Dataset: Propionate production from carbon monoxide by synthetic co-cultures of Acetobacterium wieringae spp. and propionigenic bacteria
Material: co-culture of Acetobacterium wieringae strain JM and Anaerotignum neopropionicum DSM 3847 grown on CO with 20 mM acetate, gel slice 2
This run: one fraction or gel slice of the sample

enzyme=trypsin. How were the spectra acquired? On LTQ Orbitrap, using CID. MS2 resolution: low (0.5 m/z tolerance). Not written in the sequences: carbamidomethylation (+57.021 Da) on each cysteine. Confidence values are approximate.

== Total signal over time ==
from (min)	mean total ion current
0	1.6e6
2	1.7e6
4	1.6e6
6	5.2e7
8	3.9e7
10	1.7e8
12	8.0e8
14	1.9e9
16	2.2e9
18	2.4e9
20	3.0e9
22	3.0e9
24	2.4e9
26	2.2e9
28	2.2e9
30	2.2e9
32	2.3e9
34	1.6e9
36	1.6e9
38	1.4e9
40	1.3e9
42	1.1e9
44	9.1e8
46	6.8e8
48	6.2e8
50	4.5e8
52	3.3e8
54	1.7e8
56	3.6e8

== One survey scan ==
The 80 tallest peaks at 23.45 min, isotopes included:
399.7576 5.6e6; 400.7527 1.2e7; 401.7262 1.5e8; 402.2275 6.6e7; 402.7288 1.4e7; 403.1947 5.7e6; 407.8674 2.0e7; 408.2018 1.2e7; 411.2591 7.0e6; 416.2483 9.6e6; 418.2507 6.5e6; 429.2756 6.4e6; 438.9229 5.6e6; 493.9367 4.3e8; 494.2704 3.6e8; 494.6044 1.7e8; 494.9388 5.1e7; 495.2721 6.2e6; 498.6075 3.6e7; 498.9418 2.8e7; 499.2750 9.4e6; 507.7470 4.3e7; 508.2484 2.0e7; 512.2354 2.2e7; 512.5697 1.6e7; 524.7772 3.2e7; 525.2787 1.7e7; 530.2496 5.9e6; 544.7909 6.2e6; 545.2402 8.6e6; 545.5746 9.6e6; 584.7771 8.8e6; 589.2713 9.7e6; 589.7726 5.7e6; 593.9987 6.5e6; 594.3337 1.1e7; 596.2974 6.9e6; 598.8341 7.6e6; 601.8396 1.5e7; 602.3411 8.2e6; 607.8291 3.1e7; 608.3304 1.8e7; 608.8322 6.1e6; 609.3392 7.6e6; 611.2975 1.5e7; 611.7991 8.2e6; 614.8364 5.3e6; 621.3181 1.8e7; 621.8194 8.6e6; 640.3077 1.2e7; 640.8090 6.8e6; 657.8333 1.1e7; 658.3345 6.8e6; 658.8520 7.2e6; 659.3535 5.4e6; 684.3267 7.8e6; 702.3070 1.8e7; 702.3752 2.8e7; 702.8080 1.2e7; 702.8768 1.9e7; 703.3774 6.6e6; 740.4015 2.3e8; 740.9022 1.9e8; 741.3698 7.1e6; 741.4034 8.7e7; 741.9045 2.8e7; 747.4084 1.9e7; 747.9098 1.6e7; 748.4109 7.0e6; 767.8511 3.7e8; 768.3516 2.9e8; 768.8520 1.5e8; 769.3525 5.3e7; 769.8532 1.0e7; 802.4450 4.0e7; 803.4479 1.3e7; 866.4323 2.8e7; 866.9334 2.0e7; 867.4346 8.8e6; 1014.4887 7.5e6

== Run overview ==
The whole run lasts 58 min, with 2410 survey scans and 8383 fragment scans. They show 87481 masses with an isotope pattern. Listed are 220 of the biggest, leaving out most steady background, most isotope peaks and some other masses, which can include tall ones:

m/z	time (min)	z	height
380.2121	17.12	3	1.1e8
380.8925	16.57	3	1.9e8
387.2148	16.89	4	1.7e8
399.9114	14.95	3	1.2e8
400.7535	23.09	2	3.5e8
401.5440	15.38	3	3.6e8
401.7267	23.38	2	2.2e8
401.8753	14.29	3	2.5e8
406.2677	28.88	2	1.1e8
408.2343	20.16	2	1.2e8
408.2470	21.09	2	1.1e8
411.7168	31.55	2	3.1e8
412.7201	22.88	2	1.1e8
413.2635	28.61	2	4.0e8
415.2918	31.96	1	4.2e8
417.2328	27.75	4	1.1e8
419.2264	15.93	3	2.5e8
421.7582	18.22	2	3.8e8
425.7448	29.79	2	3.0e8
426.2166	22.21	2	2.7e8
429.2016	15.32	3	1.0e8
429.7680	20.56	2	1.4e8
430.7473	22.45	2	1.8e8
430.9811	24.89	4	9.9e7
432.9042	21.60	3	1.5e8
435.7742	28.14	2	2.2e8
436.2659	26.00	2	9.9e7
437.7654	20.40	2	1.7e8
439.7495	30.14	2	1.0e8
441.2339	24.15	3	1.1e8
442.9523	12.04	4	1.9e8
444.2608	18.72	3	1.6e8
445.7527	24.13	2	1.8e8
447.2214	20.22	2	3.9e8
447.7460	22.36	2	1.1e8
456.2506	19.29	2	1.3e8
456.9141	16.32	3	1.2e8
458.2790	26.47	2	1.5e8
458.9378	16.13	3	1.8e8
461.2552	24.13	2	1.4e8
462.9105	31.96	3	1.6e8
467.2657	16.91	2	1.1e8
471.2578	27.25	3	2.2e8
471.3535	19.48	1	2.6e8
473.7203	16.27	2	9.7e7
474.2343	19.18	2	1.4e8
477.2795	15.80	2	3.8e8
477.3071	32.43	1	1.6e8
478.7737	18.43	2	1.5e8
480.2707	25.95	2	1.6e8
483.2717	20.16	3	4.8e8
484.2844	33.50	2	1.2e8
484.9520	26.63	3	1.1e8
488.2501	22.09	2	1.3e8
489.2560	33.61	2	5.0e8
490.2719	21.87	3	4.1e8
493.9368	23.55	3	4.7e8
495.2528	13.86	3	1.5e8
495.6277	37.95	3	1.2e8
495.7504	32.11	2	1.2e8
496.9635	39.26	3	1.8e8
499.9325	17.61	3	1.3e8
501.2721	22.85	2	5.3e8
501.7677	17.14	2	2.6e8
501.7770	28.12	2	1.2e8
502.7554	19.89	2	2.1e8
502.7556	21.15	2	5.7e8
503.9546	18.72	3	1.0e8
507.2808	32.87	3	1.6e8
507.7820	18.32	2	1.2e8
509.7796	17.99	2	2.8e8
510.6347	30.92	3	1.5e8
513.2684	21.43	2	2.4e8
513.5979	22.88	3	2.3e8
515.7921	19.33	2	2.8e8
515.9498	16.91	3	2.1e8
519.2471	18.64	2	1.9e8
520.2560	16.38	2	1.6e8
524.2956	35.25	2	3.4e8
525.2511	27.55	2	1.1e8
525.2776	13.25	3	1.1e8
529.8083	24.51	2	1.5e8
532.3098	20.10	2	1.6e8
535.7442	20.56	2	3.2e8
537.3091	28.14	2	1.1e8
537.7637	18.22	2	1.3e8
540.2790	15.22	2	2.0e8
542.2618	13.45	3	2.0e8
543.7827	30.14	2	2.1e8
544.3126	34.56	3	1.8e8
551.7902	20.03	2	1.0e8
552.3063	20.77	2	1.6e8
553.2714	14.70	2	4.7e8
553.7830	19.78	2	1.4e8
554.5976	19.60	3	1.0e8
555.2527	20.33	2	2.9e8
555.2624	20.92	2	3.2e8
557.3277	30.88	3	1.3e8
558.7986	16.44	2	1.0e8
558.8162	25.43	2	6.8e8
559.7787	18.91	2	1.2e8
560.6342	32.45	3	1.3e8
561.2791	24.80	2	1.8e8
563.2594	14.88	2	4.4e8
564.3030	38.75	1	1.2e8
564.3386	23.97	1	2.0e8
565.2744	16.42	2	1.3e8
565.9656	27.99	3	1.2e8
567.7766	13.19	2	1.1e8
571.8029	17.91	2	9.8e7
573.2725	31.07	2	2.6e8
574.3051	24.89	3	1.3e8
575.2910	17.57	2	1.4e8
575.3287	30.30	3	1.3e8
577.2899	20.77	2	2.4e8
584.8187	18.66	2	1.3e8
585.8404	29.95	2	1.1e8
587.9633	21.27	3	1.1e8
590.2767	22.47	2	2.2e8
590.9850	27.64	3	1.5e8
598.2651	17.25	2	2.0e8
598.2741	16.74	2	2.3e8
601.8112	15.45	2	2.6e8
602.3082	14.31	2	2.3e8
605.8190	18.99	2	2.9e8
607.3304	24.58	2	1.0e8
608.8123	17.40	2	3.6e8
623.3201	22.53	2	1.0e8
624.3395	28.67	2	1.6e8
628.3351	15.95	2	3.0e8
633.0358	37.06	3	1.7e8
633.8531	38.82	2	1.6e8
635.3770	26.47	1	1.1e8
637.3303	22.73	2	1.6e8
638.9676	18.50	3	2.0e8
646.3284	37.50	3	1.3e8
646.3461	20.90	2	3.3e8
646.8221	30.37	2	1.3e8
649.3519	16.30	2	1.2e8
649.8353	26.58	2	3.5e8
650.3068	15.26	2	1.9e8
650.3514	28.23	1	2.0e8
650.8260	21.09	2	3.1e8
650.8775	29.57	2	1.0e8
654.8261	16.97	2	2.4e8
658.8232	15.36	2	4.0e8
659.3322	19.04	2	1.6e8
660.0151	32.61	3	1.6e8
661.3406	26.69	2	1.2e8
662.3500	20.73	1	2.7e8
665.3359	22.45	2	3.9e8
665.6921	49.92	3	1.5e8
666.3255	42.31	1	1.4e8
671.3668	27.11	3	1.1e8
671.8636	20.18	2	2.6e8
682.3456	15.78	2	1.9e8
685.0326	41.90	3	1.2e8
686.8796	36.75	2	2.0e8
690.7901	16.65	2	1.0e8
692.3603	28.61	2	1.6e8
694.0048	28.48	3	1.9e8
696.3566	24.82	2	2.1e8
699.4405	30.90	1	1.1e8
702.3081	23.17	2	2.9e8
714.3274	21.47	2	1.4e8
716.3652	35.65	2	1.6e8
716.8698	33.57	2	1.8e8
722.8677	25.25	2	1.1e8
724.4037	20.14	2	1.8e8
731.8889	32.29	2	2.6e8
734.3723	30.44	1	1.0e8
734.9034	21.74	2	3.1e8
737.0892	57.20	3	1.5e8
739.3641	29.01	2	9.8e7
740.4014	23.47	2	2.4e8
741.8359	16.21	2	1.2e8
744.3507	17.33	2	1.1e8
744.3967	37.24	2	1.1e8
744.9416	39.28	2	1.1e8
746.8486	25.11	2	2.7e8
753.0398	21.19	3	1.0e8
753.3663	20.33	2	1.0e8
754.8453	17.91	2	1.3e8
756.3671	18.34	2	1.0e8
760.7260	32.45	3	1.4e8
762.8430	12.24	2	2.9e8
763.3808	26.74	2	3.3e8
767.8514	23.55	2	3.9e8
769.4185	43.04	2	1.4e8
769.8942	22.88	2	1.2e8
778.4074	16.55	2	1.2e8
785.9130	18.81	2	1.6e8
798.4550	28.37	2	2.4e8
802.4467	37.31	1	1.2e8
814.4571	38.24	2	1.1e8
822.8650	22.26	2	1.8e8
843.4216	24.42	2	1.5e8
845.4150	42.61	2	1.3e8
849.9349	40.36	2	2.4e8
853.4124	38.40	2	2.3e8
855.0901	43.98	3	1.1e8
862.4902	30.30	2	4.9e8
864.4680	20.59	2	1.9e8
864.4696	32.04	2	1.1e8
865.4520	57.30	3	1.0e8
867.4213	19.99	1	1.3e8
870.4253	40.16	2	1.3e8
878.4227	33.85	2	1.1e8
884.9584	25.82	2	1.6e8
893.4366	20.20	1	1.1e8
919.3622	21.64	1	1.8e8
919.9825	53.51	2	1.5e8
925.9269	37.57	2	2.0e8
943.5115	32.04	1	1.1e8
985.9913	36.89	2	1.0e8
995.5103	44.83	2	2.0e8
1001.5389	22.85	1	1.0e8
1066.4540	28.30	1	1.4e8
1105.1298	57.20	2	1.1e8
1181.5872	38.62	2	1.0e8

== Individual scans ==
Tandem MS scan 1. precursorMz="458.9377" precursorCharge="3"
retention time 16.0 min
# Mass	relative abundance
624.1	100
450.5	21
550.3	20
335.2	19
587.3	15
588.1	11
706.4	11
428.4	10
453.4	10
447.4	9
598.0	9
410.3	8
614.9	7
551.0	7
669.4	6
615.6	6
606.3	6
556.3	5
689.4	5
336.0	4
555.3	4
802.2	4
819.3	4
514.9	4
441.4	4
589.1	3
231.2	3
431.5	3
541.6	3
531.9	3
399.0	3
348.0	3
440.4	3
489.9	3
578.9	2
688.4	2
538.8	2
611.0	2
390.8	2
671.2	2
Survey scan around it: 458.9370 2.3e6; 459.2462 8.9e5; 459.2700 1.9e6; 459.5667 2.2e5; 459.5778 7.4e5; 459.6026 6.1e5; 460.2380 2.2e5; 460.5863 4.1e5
Peptide matches:
1. KFAETEIKPIAK (confidence 0.99)
Source protein: Acyl-CoA dehydrogenase (acdA_1, A0A136WBL6, Anaerotignum neopropionicum)
Ions assigned:
624.1	y11++
450.5	y8++
550.3	y10++
335.2	y6++
706.4	b6
428.4	y4
669.4	y6
556.3	y5
819.3	b7
514.9	y9++

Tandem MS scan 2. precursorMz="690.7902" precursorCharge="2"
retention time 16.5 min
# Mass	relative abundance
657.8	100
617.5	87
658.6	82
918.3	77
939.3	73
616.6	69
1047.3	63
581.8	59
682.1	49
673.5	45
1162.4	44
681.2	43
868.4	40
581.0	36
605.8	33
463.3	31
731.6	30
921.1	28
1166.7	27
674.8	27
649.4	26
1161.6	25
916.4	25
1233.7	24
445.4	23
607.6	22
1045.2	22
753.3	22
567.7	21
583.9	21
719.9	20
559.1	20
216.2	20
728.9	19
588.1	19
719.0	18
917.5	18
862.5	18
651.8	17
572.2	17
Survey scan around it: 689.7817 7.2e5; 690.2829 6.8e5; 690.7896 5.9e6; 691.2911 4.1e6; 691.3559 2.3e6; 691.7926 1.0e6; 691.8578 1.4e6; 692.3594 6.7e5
Peptide matches:
1. AVECSKGWEDAE (confidence 0.99)
Source protein: Glycerol kinase (glpK, A0A5D0WH57)
Ions assigned:
617.5	b11++
918.3	b8
1047.3	b9
581.8	b10++
682.1	prec-H2O++
1162.4	b10
605.8	y10++
463.3	y4
921.1	y8
649.4	y5

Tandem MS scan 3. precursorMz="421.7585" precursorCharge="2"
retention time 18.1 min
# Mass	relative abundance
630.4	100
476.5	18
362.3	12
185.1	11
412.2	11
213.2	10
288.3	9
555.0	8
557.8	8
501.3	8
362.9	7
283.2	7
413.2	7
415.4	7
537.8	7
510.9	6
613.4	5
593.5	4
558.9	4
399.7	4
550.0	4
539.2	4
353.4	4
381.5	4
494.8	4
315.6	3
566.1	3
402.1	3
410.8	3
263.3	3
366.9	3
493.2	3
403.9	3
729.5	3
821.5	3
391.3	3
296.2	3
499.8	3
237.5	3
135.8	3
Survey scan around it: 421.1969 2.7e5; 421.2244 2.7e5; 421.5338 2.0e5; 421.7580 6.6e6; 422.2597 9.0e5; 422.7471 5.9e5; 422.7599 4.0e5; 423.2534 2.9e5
Peptide matches:
1. IVENVLR (confidence 0.90)
Source protein: 3-deoxy-7-phosphoheptulonate synthase (aroF, A0A1F2PIE3)
Ions assigned:
630.4	y5
185.1	a2
213.2	b2
288.3	y2
501.3	y4
729.5	y6

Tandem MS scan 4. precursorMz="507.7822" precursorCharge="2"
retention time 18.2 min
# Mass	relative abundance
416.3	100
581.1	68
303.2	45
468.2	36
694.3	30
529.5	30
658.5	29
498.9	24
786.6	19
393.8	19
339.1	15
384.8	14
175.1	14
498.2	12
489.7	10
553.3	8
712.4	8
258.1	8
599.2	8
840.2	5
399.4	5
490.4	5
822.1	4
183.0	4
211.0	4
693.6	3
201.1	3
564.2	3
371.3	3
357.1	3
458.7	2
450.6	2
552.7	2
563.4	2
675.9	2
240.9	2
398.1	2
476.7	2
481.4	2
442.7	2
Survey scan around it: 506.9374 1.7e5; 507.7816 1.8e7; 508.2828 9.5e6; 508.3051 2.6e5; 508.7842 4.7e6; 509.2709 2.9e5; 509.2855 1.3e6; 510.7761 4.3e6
Peptide matches:
1. EVQEILQR (confidence 0.99)
Source protein: ATP synthase subunit beta (atpD_2, A0A1F2PFQ4)
Ions assigned:
416.3	y3
303.2	y2
468.2	b4-H2O
529.5	y4
658.5	y5
498.9	prec-H2O++
786.6	y6
393.8	y6++
339.1	b3-H2O
384.8	y6-H2O++
175.1	y1
712.4	b6
599.2	b5
399.4	y3-NH3
211.0	b2-H2O
201.1	a2
357.1	b3

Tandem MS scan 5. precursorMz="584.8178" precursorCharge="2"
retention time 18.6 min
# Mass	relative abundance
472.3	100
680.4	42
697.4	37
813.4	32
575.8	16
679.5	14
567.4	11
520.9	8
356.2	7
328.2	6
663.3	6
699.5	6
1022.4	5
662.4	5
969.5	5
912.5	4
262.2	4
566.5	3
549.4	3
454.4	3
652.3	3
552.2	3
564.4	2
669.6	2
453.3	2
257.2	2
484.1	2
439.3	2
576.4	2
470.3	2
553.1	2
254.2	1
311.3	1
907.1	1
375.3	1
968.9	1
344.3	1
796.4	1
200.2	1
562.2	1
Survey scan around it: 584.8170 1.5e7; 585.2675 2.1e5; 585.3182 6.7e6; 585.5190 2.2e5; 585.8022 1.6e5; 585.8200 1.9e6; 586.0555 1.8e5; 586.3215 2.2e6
Peptide matches:
1. AGAGVNNIPLDK (confidence 0.99)
Source protein: D-3-phosphoglycerate dehydrogenase (LNN31_03640, A0ABY6HJ54)
Ions assigned:
472.3	y4
680.4	b8-NH3
697.4	b8
813.4	y7
575.8	prec-H2O++
679.5	b8-H2O
567.4	y5-H2O
520.9	y10++
356.2	b5
328.2	a5
699.5	y6
969.5	y9
912.5	y8
262.2	y2
549.4	y11++
453.3	b6-NH3
257.2	b4

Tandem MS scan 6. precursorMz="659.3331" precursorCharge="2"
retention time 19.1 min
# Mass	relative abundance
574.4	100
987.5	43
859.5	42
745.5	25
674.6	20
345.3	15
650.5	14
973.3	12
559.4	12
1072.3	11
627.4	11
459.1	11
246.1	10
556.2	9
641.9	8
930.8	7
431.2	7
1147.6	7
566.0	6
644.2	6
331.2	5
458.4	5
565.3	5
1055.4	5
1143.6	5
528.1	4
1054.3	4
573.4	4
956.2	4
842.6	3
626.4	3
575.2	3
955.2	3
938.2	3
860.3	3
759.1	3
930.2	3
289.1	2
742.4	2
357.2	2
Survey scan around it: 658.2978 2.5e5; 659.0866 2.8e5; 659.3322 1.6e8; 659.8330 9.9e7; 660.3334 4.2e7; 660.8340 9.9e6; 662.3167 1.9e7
Peptide matches:
1. GICGANADTIVAR (confidence 0.99)
Source protein: Carbon monoxide dehydrogenase (cooS, A0A5D0WUD3)
Ions assigned:
574.4	y11++
987.5	y10
859.5	y8
745.5	y7
674.6	y6
345.3	y3
650.5	prec-H2O++
973.3	b10
559.4	y5
1072.3	b11
627.4	b7-NH3
459.1	b5
246.1	y2
556.2	b6-NH3
431.2	a5
1147.6	y11
644.2	b7
331.2	b3
458.4	y4
1143.6	b12
573.4	b6
626.4	b7-H2O
742.4	b8-NH3

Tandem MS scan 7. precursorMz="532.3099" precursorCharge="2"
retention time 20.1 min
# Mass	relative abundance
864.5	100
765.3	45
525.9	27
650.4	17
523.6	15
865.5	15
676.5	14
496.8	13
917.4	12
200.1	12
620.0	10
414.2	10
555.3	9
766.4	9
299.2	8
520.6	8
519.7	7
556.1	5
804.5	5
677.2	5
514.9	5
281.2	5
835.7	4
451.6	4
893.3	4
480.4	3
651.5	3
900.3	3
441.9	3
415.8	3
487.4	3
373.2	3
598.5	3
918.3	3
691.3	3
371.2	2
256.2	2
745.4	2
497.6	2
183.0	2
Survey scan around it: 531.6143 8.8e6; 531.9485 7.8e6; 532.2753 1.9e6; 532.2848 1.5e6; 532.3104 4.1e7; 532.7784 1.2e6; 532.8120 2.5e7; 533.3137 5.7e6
Peptide matches:
1. AKVDYNLLK (confidence 0.99)
Source protein: Formate--tetrahydrofolate ligase (fhs, A0ABY6HCB1)
Ions assigned:
864.5	y7
765.3	y6
650.4	y5
523.6	prec-H2O++
865.5	y7 isotope
496.8	y8++
917.4	b8
200.1	b2
414.2	b4
766.4	y6 isotope
299.2	b3
804.5	b7
281.2	b3-H2O
651.5	y5 isotope
900.3	b8-NH3
487.4	y4
373.2	y3
918.3	b8 isotope
691.3	b6
183.0	b2-NH3

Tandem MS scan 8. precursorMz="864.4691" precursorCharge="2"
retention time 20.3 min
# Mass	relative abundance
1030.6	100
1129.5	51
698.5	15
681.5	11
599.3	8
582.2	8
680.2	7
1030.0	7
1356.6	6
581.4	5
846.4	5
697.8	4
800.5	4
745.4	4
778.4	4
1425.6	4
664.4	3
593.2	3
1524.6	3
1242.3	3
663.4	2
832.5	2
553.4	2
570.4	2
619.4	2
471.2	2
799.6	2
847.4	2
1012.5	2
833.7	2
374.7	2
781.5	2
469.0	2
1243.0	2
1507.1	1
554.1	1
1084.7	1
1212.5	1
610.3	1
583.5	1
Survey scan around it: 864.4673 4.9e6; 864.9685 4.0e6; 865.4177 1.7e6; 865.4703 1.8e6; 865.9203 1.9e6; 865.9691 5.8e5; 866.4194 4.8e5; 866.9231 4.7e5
Peptide matches:
1. TAAQNIVPTSTGAAAAVGK (confidence 0.99)
Source protein: Glyceraldehyde-3-phosphate dehydrogenase (gap, A0A5D0WNV3)
Ions assigned:
1030.6	y12
1129.5	y13
698.5	b7
681.5	b7-NH3
599.3	b6
582.2	b6-NH3
680.2	b7-H2O
1356.6	y15
581.4	b6-H2O
745.4	y9
1425.6	b16
1524.6	b17
832.5	y10
1212.5	b13

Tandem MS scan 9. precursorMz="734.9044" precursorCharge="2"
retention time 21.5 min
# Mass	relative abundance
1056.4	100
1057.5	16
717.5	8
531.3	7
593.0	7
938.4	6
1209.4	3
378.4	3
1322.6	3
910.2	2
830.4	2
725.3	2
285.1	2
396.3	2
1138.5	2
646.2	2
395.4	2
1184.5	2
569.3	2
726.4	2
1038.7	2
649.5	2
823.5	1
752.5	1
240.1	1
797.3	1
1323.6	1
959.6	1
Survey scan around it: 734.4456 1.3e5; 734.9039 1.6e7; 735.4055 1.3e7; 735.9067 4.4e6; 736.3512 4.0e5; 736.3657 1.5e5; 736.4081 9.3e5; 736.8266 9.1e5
Peptide matches:
1. GNLKPEIADAEALK (confidence 0.99)
Source protein: Aldehyde ferredoxin oxidoreductase family protein (FXB42_01365, A0A5D0WVH4)
Ions assigned:
1056.4	y10
1057.5	y10 isotope
717.5	y7
531.3	y5
593.0	y11++
938.4	b9
1209.4	b12
1322.6	b13
830.4	y8
285.1	b3
1138.5	b11
646.2	y6
752.5	b7
1323.6	b13 isotope

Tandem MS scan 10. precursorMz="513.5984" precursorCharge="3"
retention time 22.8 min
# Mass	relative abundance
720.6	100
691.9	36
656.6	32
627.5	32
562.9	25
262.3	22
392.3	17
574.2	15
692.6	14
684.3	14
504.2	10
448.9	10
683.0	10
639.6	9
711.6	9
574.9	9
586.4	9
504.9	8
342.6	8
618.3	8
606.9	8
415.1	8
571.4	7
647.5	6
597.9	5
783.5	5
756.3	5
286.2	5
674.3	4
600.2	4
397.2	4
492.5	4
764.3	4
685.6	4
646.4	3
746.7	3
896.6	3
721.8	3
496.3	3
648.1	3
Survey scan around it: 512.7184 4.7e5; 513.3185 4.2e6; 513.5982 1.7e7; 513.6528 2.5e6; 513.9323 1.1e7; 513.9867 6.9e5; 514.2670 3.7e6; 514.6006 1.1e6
Peptide matches:
1. VGEEVEIVGIHDSR (confidence 0.99)
Source protein: Elongation factor Tu (tufA_2, A0A1F2PCN9)
Ions assigned:
720.6	y13++
691.9	y12++
627.5	y11++ or y5
562.9	y10++
262.3	y2
392.3	y7++
684.3	y6
504.2	b10-H2O++ or y9-H2O++
448.9	y8++
683.0	b13++ or y12-H2O++
639.6	b12++
711.6	y13-H2O++
342.6	y9+++ or y6++
415.1	b4
783.5	y7
756.3	b7
286.2	b3
397.2	b4-H2O
896.6	y8

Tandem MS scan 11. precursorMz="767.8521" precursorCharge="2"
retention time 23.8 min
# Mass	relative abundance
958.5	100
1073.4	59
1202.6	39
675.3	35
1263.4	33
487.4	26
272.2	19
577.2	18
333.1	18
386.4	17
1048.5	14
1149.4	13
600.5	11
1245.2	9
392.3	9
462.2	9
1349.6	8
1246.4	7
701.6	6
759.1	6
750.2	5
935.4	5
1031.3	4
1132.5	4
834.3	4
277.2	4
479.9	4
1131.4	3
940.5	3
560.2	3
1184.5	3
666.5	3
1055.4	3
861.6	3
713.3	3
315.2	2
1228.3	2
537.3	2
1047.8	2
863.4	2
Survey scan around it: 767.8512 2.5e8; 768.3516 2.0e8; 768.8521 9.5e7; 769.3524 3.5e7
Peptide matches:
1. NAFEDPCTLTNPR (confidence 0.99)
Source protein: Iron-containing alcohol dehydrogenase (FXB42_01820, A0A5D0WWM4)
Ions assigned:
958.5	y8
1073.4	y9
1202.6	y10
675.3	y11++
1263.4	b11
487.4	y4
272.2	y2
577.2	b5
333.1	b3
386.4	y3
1048.5	b9
1149.4	b10
600.5	y5
462.2	b4
1349.6	y11
701.6	y6
759.1	prec-H2O++
935.4	b8
1031.3	b9-NH3
1132.5	b10-NH3
834.3	b7
479.9	y8++
1131.4	b10-H2O
940.5	y8-H2O
560.2	b5-NH3
1184.5	y10-H2O
666.5	y11-H2O++
1055.4	y9-H2O
315.2	b3-H2O
537.3	y9++

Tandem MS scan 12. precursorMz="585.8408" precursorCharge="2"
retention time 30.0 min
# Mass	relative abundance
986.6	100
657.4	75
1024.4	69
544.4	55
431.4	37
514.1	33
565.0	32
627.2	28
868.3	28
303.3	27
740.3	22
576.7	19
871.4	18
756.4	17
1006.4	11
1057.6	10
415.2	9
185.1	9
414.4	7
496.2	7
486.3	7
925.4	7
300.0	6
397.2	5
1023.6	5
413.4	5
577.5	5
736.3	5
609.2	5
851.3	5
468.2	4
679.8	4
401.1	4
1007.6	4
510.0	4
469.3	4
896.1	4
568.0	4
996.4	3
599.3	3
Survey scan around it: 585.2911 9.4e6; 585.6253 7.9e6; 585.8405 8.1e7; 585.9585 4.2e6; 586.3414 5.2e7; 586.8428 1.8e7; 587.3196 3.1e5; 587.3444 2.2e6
Peptide matches:
1. LADDVLLQGVK (confidence 0.99)
Source protein: Cell division protein FtsZ (ftsZ, A0A1F2PHG6)
Ions assigned:
986.6	y9
657.4	y6
1024.4	b10
544.4	y5
431.4	y4
514.1	b5
627.2	b6
868.3	b8
303.3	y3
740.3	b7
576.7	prec-H2O++
871.4	y8
756.4	y7
1006.4	b10-H2O
1057.6	y10
415.2	b4
185.1	b2
496.2	b5-H2O
486.3	a5
925.4	b9
300.0	b3
397.2	b4-H2O
609.2	b6-H2O
851.3	b8-NH3
996.4	a10
599.3	a6

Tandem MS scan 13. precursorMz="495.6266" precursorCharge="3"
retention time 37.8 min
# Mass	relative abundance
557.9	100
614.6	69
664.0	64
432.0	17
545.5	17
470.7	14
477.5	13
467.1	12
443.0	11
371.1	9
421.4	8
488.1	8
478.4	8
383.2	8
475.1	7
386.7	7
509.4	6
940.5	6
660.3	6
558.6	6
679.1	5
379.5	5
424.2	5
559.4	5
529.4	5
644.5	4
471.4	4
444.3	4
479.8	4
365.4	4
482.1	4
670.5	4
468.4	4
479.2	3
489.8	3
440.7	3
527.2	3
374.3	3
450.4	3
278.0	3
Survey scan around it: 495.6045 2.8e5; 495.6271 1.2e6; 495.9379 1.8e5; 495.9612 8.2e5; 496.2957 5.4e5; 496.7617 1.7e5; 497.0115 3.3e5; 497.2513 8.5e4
Peptide matches:
1. GTVLGVADKVIDAVK (confidence 0.99)
Source protein: Hydroxylamine reductase (hcp, A0A5D0WW18)
Ions assigned:
557.9	y11++
614.6	y12++
664.0	y13++
432.0	y4
545.5	y5
470.7	b10++ or y9-H2O++
443.0	y13+++
371.1	b4
421.4	b9++
386.7	y7++
940.5	b10
529.4	y10++
444.3	y8++
479.8	y9++

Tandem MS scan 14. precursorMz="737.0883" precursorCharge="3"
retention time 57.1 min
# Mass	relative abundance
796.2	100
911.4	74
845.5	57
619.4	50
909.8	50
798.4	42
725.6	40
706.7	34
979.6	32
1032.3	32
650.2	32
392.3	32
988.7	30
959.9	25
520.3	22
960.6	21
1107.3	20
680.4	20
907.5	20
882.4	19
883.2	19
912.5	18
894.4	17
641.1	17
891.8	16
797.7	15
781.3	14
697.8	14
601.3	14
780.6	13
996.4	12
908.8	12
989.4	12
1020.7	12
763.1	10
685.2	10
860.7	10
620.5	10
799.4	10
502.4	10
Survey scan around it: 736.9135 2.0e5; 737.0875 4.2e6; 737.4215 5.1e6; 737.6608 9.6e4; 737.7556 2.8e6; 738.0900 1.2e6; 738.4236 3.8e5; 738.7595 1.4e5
Peptide matches:
1. ISNIQEILPVLEQIVQTGSK (confidence 0.99)
Source protein: Chaperonin GroEL (groL, A0A1F2PEH1)
Ions assigned:
796.2	b14++
911.4	b8
845.5	b15++
619.4	y6
909.8	b16++
798.4	b7
706.7	y13++
979.6	b18-H2O++
1032.3	b19++
650.2	y12++
392.3	y4
988.7	b18++
520.3	y5
912.5	b8 isotope
894.4	b8-NH3
891.8	y16++
781.3	b7-NH3
601.3	y11++ or y6-H2O
780.6	b7-H2O
989.4	y9
763.1	y14++
685.2	b6
860.7	y8
620.5	y6 isotope
799.4	b7 isotope

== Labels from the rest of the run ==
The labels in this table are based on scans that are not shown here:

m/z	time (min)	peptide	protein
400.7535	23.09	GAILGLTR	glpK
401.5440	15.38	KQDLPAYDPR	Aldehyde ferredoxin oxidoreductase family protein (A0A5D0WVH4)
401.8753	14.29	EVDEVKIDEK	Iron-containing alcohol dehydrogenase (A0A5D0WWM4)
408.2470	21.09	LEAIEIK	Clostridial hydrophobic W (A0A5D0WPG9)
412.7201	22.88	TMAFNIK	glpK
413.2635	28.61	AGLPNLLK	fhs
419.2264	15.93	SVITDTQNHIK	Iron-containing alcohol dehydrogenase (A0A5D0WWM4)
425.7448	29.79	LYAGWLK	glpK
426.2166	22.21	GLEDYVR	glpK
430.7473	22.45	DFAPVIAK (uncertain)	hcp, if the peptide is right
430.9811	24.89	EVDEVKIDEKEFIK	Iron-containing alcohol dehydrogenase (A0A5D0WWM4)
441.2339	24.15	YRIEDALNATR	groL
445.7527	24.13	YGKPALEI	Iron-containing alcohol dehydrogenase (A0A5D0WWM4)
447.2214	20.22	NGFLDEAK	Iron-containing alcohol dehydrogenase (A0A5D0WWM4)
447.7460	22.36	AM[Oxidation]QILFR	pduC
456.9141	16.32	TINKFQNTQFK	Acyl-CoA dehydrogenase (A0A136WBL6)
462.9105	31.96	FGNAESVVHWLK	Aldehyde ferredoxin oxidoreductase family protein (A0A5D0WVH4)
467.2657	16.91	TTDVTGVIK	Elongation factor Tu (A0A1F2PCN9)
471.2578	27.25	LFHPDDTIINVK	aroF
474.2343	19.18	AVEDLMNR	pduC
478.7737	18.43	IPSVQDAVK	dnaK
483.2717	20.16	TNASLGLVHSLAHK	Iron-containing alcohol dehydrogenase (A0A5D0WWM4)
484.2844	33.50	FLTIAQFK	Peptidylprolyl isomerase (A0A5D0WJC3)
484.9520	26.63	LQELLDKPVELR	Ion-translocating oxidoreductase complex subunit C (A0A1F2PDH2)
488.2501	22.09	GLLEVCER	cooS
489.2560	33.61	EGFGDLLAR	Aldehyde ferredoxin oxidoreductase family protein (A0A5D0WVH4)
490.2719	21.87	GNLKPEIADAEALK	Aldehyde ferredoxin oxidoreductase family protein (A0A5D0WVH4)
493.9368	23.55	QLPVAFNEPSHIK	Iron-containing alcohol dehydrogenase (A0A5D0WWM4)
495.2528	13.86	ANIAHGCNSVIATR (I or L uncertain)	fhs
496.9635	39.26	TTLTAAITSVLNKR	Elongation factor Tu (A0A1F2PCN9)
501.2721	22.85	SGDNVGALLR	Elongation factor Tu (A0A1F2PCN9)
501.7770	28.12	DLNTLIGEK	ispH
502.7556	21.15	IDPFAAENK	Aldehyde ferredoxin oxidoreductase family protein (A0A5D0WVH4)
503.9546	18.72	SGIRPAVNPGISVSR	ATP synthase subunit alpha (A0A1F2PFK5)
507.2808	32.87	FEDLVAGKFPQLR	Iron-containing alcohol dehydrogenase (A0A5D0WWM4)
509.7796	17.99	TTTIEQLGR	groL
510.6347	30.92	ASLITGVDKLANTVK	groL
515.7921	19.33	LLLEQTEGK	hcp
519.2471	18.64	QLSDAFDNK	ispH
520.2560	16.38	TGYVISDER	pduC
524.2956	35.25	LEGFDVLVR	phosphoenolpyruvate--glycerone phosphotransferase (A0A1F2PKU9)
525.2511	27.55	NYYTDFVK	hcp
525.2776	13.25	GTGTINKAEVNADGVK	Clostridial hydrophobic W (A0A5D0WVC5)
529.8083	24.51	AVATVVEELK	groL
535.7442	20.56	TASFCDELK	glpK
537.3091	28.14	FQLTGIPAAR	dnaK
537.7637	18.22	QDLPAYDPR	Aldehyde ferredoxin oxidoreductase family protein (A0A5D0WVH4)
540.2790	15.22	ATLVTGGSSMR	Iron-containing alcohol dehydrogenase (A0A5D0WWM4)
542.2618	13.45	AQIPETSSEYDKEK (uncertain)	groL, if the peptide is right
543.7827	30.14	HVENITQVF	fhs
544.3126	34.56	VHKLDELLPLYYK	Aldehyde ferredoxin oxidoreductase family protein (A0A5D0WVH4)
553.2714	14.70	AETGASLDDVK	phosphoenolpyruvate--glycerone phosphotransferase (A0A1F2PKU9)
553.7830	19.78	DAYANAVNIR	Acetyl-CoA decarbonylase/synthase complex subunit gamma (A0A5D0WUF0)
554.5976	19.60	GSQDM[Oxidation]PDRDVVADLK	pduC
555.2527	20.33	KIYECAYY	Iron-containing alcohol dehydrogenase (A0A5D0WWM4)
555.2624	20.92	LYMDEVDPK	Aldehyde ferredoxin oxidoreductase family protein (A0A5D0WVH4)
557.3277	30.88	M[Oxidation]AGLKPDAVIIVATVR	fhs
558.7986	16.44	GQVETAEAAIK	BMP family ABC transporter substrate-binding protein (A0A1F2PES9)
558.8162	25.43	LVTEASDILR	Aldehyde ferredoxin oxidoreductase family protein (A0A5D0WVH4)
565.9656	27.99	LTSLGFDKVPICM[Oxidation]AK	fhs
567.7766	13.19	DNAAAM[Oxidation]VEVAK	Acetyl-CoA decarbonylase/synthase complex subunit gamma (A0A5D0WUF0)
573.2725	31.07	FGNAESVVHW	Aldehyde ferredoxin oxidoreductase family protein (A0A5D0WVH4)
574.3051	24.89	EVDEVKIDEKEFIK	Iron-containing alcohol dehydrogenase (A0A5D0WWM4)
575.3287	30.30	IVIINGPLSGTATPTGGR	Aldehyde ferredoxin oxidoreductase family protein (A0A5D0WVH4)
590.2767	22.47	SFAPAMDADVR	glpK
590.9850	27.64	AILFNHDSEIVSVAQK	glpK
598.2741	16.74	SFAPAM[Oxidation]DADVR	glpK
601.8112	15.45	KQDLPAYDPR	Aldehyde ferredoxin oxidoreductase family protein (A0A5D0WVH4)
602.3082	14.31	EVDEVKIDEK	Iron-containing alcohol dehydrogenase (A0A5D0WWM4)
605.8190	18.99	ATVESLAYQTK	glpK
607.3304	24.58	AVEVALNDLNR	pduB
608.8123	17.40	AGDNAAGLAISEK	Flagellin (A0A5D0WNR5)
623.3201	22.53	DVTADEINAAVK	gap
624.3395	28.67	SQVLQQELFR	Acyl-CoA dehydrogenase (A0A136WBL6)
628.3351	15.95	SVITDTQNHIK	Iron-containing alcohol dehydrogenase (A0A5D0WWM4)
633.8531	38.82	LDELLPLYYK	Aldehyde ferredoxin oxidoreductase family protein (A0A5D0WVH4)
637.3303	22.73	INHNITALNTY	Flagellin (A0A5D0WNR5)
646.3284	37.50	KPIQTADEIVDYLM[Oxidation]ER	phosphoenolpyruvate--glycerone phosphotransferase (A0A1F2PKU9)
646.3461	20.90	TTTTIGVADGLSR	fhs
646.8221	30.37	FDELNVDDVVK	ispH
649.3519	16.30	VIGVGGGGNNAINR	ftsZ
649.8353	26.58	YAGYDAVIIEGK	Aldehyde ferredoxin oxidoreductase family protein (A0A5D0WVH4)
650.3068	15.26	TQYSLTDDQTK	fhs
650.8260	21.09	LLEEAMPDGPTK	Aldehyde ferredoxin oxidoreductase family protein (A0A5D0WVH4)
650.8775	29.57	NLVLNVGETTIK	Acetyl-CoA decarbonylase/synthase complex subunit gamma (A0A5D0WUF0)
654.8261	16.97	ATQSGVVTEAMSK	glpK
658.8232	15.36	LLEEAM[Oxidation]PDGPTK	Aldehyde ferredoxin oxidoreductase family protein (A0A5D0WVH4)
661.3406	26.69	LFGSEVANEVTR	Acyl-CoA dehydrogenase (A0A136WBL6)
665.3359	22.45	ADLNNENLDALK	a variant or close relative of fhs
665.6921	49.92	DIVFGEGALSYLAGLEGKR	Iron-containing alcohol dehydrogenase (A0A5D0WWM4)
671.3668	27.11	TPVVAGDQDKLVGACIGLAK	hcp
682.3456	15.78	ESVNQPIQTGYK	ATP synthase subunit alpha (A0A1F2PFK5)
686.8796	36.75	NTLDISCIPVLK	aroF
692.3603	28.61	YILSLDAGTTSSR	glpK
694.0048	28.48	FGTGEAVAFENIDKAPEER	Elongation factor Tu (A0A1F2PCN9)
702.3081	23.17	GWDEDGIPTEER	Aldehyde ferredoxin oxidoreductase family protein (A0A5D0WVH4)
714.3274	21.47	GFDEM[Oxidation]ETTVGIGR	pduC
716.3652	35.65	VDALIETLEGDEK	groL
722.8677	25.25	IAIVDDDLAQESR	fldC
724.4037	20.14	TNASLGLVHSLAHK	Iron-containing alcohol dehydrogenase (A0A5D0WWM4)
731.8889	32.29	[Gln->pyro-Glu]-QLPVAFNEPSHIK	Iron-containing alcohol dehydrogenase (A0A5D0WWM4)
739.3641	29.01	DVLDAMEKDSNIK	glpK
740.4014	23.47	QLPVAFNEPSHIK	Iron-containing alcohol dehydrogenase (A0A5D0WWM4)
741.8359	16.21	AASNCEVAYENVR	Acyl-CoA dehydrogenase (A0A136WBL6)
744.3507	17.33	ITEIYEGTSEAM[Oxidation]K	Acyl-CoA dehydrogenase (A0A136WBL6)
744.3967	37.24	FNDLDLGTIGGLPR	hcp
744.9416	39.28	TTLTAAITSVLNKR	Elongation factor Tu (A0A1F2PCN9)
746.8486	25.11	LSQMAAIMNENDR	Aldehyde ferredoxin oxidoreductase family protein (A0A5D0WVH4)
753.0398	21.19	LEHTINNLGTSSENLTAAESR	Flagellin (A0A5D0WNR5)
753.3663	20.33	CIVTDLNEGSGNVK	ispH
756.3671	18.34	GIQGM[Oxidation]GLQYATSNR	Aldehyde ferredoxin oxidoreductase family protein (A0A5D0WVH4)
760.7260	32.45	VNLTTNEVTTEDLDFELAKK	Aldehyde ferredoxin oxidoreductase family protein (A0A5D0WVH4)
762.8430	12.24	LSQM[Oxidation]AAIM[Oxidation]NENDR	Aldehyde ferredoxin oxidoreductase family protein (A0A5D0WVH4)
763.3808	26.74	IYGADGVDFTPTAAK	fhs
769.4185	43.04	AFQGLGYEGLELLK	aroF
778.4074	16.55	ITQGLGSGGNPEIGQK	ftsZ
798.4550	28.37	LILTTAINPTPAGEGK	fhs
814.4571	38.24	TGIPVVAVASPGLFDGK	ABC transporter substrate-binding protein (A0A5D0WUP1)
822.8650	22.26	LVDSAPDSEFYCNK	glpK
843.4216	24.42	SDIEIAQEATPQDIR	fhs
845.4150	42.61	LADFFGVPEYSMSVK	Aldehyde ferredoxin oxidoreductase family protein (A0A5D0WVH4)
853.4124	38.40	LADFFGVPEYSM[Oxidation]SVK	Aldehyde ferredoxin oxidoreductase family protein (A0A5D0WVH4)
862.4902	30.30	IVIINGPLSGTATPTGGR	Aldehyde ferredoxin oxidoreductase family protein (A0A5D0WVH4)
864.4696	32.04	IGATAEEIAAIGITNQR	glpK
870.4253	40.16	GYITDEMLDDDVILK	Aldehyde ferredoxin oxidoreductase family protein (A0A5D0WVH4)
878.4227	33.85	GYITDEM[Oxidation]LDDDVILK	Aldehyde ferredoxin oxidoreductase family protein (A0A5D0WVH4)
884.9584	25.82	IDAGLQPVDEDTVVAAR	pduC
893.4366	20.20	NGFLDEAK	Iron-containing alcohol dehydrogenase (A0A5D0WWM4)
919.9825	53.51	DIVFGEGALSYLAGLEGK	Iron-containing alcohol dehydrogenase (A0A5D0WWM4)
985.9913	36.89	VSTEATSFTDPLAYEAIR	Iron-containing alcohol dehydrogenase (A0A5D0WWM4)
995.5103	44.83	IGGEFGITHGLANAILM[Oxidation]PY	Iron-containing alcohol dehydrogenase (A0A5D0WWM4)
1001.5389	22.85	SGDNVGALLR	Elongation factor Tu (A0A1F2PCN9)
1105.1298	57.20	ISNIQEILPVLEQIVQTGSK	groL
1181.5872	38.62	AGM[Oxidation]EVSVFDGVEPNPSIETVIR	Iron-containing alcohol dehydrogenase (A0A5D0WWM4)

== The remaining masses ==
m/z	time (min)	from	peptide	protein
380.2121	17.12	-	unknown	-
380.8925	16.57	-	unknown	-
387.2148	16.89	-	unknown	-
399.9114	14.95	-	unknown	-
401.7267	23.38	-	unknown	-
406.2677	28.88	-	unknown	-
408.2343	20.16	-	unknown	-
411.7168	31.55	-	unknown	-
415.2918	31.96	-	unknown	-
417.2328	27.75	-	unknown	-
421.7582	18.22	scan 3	IVENVLR	aroF
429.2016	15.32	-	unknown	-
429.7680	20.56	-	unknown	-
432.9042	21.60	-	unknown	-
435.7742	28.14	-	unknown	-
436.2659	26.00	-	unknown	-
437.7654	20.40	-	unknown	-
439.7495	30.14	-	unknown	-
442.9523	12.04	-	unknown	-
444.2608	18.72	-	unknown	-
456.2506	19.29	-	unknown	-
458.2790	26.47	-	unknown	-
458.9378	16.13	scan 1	KFAETEIKPIAK	Acyl-CoA dehydrogenase (A0A136WBL6)
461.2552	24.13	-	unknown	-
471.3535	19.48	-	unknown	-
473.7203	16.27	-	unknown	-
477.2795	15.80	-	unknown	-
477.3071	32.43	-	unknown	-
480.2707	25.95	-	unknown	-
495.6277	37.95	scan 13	GTVLGVADKVIDAVK	hcp
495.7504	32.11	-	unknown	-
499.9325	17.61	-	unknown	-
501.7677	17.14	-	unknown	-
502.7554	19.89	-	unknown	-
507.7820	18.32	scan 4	EVQEILQR	ATP synthase subunit beta (A0A1F2PFQ4)
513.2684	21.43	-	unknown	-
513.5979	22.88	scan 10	VGEEVEIVGIHDSR	Elongation factor Tu (A0A1F2PCN9)
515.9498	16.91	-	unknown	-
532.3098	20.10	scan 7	AKVDYNLLK	fhs
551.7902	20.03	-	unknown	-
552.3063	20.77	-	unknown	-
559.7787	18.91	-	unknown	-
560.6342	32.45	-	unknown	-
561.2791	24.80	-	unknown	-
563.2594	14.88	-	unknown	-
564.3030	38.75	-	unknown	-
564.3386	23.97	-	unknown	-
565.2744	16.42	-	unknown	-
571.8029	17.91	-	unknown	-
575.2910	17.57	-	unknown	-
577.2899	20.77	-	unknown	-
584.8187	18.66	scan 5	AGAGVNNIPLDK	D-3-phosphoglycerate dehydrogenase (A0ABY6HJ54)
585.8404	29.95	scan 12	LADDVLLQGVK	ftsZ
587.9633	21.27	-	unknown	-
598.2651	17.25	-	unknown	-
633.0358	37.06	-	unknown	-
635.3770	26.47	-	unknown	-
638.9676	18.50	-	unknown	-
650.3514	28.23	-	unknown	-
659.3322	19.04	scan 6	GICGANADTIVAR	cooS
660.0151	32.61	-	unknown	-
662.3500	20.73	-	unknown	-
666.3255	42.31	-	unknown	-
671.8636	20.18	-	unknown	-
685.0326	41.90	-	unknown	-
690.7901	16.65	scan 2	AVECSKGWEDAE	glpK
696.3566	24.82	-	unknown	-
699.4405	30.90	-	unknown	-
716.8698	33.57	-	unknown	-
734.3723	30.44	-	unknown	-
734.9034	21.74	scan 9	GNLKPEIADAEALK	Aldehyde ferredoxin oxidoreductase family protein (A0A5D0WVH4)
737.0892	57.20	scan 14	ISNIQEILPVLEQIVQTGSK	groL
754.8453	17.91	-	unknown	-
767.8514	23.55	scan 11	NAFEDPCTLTNPR	Iron-containing alcohol dehydrogenase (A0A5D0WWM4)
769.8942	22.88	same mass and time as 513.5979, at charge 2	VGEEVEIVGIHDSR	Elongation factor Tu (A0A1F2PCN9)
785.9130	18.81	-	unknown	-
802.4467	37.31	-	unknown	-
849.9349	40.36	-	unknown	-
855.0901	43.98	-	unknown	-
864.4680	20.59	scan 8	TAAQNIVPTSTGAAAAVGK	gap
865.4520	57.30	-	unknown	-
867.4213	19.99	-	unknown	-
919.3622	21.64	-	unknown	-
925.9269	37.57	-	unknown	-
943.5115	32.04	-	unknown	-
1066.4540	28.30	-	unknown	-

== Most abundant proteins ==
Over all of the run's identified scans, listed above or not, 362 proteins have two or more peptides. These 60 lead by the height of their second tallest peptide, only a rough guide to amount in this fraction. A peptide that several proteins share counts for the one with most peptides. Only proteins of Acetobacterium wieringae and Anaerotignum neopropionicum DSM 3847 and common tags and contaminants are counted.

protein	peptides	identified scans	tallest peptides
Aldehyde ferredoxin oxidoreductase family protein (FXB42_01365, A0A5D0WVH4)	66	129	6.8e8 5.7e8 5.0e8
Iron-containing alcohol dehydrogenase (FXB42_01820, A0A5D0WWM4)	70	126	4.8e8 4.7e8 3.9e8
Formate--tetrahydrofolate ligase (fhs, A0ABY6HCB1)	51	68	4.0e8 3.9e8 3.3e8
phosphoenolpyruvate--glycerone phosphotransferase (dhaK_1, A0A1F2PKU9)	18	32	4.7e8 3.4e8 1.3e8
Glycerol kinase (glpK, A0A5D0WH57)	35	56	3.5e8 3.2e8 3.0e8
Chaperonin GroEL (groL, A0A1F2PEH1)	49	81	2.8e8 2.4e8 2.0e8
Elongation factor Tu (tufA_2, A0A1F2PCN9)	41	61	5.3e8 2.3e8 1.9e8
3-deoxy-7-phosphoheptulonate synthase (aroF, A0A1F2PIE3)	29	43	3.8e8 2.2e8 2.0e8
Hydroxylamine reductase (hcp, A0A5D0WW18)	44	62	2.8e8 1.8e8 1.2e8
Acyl-CoA dehydrogenase (acdA_1, A0A136WBL6, Anaerotignum neopropionicum)	26	42	1.8e8 1.6e8 1.2e8
Propanediol dehydratase large subunit (pduC, A0A1F2PG46)	24	40	1.6e8 1.6e8 1.4e8
Glyceraldehyde-3-phosphate dehydrogenase (gap, A0A5D0WNV3)	25	31	1.9e8 1.6e8 1.0e8
Flagellin (FXB42_08730, A0A5D0WNR5)	21	29	3.6e8 1.6e8 1.0e8
Carbon monoxide dehydrogenase (cooS, A0A5D0WUD3)	24	32	1.6e8 1.3e8 8.6e7
4-hydroxy-3-methylbut-2-enyl diphosphate reductase (ispH, A0A1F2PHE8)	21	29	1.9e8 1.3e8 1.2e8
Cell division protein FtsZ (ftsZ, A0A1F2PHG6)	15	22	1.2e8 1.2e8 1.1e8
Acetyl-CoA decarbonylase/synthase complex subunit gamma (FXB42_03305, A0A5D0WUF0)	32	46	1.4e8 1.1e8 1.0e8
Chaperone protein DnaK (dnaK, A0A5D0WN69)	30	40	1.5e8 1.1e8 6.0e7
ATP synthase subunit alpha (atpA_2, A0A1F2PFK5)	17	24	1.9e8 1.0e8 7.8e7
ATP synthase subunit beta (atpD_2, A0A1F2PFQ4)	18	23	1.2e8 9.7e7 9.4e7
R-phenyllactate dehydratase beta subunit (fldC, A0A136WEH2, Anaerotignum neopropionicum)	18	23	1.1e8 9.4e7 8.5e7
Propanediol utilization microcompartment protein PduB (pduB, A0A1F2PF52)	11	13	1.0e8 8.3e7 6.3e7
NADH-quinone oxidoreductase subunit NuoF (FXB42_01830, A0A5D0WX77)	45	57	8.7e7 8.0e7 7.4e7
ABC transporter substrate-binding protein (FXB42_03250, A0A5D0WUP1)	21	40	1.1e8 7.8e7 6.2e7
GGGtGRT protein (ACWI_02130, A0A1F2PNP9)	17	20	9.0e7 7.3e7 4.9e7
Peptidylprolyl isomerase (FXB42_11515, A0A5D0WJC3)	27	31	1.2e8 6.8e7 3.9e7
CO-methylating acetyl-CoA synthase (cdhC, A0A5D0WUM4)	21	25	9.1e7 6.7e7 4.7e7
Acetyl-CoA decarbonylase/synthase complex subunit delta (FXB42_03300, A0A5D0WUQ1)	9	11	7.7e7 6.5e7 2.8e7
Ion-translocating oxidoreductase complex subunit C (rnfC_3, A0A1F2PDH2)	26	40	1.1e8 6.2e7 5.6e7
Serine protease 1 (PRSS1, P00760, Bos taurus), a common contaminant	7	10	7.1e7 6.2e7 6.0e7
NADP-reducing hydrogenase subunit HndC (hndD, A0A1F2PKU0)	28	36	6.9e7 6.1e7 5.9e7
Acetate kinase (ackA, A0A5D0WVR3)	19	27	6.0e7 5.9e7 3.2e7
Clostridial hydrophobic W (FXB42_00070, A0A5D0WVC5)	18	27	1.1e8 5.6e7 4.8e7
ABC transporter substrate-binding protein (FXB42_09930, A0A5D0WKR7)	27	36	6.0e7 5.3e7 3.2e7
Clostridial hydrophobic W (FXB42_07875, A0A5D0WPG9)	17	18	1.1e8 5.3e7 3.0e7
D-3-phosphoglycerate dehydrogenase (LNN31_03640, A0ABY6HJ54)	9	13	1.3e8 5.3e7 1.2e7
FMN-binding glutamate synthase family protein (FXB42_14360, A0A5D0WJH8)	20	25	8.1e7 4.6e7 4.3e7
Peptidoglycan DD-metalloendopeptidase family protein (FXB42_08500, A0A5D0WQ24)	10	13	5.9e7 4.6e7 4.6e7
FprA family A-type flavoprotein (fprA, A0A1F2PGH9)	19	23	5.6e7 4.5e7 3.6e7
Elongation factor G (fusA, A0A5D0WND1)	31	46	6.3e7 4.3e7 4.2e7
R-phenyllactate dehydratase subunit alpha (fldB, A0A136WE19, Anaerotignum neopropionicum)	18	26	6.8e7 4.3e7 3.6e7
Methylenetetrahydrofolate reductase (yitJ, A0A1F2PCV5)	15	21	4.6e7 4.3e7 3.3e7
DNA-directed RNA polymerase subunit alpha (rpoA, A0A1F2PLK1)	12	13	4.5e7 4.3e7 2.7e7
BMP family ABC transporter substrate-binding protein (ACWI_25320, A0A1F2PES9)	15	20	1.0e8 4.2e7 3.5e7
Hydroxylamine reductase (hcp_2, A0A136WGP4, Anaerotignum neopropionicum)	12	14	6.2e7 4.2e7 3.4e7
SHOCT domain-containing protein (FXB42_14355, A0A5D0WHZ1)	13	15	5.4e7 3.8e7 1.9e7
NADH-quinone oxidoreductase subunit NuoF (hndC_1, A0A1F2PMM4)	20	26	3.8e7 3.5e7 1.9e7
Elongation factor Tu (tuf, A0A136WDQ3, Anaerotignum neopropionicum)	15	21	3.6e7 3.5e7 2.1e7
Formate--tetrahydrofolate ligase (fhs_3, A0A1F2PFH9)	21	25	6.3e7 3.4e7 3.4e7
Ferrous iron transport protein B (feoB, A0ABY6HAG4)	16	21	4.9e7 3.4e7 3.4e7
Acetate CoA-transferase YdiF (ydiF, A0A136WE04, Anaerotignum neopropionicum)	16	20	4.7e7 3.4e7 2.4e7
ABC transporter substrate-binding protein (braC_1, A0A1F2PI97)	15	19	3.5e7 3.3e7 2.4e7
CO-methylating acetyl-CoA synthase (ACWI_29210, A0A1F2PET3)	15	18	4.1e7 3.3e7 2.6e7
Dihydroxy-acid dehydratase (ilvD, A0A5D0WGX6)	11	13	3.8e7 3.3e7 1.5e7
AAA family ATPase (FXB42_03280, A0A5D0WUD9)	9	9	5.3e7 3.3e7 2.4e7
Uroporphyrinogen decarboxylase (FXB42_06255, A0A5D0WQN5)	4	4	9.3e7 3.2e7 3.9e5
Isocitrate/isopropylmalate dehydrogenase family protein (FXB42_09105, A0A5D0WPE9)	14	17	3.2e7 3.1e7 2.8e7
Clostridial hydrophobic W (FXB42_06730, A0A5D0WQQ7)	11	14	4.5e7 3.1e7 2.2e7
L-methionine gamma-lyase (mdeA_2, A0A136WBI1, Anaerotignum neopropionicum)	7	8	5.3e7 3.1e7 2.1e7
Clostridial hydrophobic W (FXB42_07820, A0A5D0WNU2)	22	23	5.7e7 2.9e7 2.7e7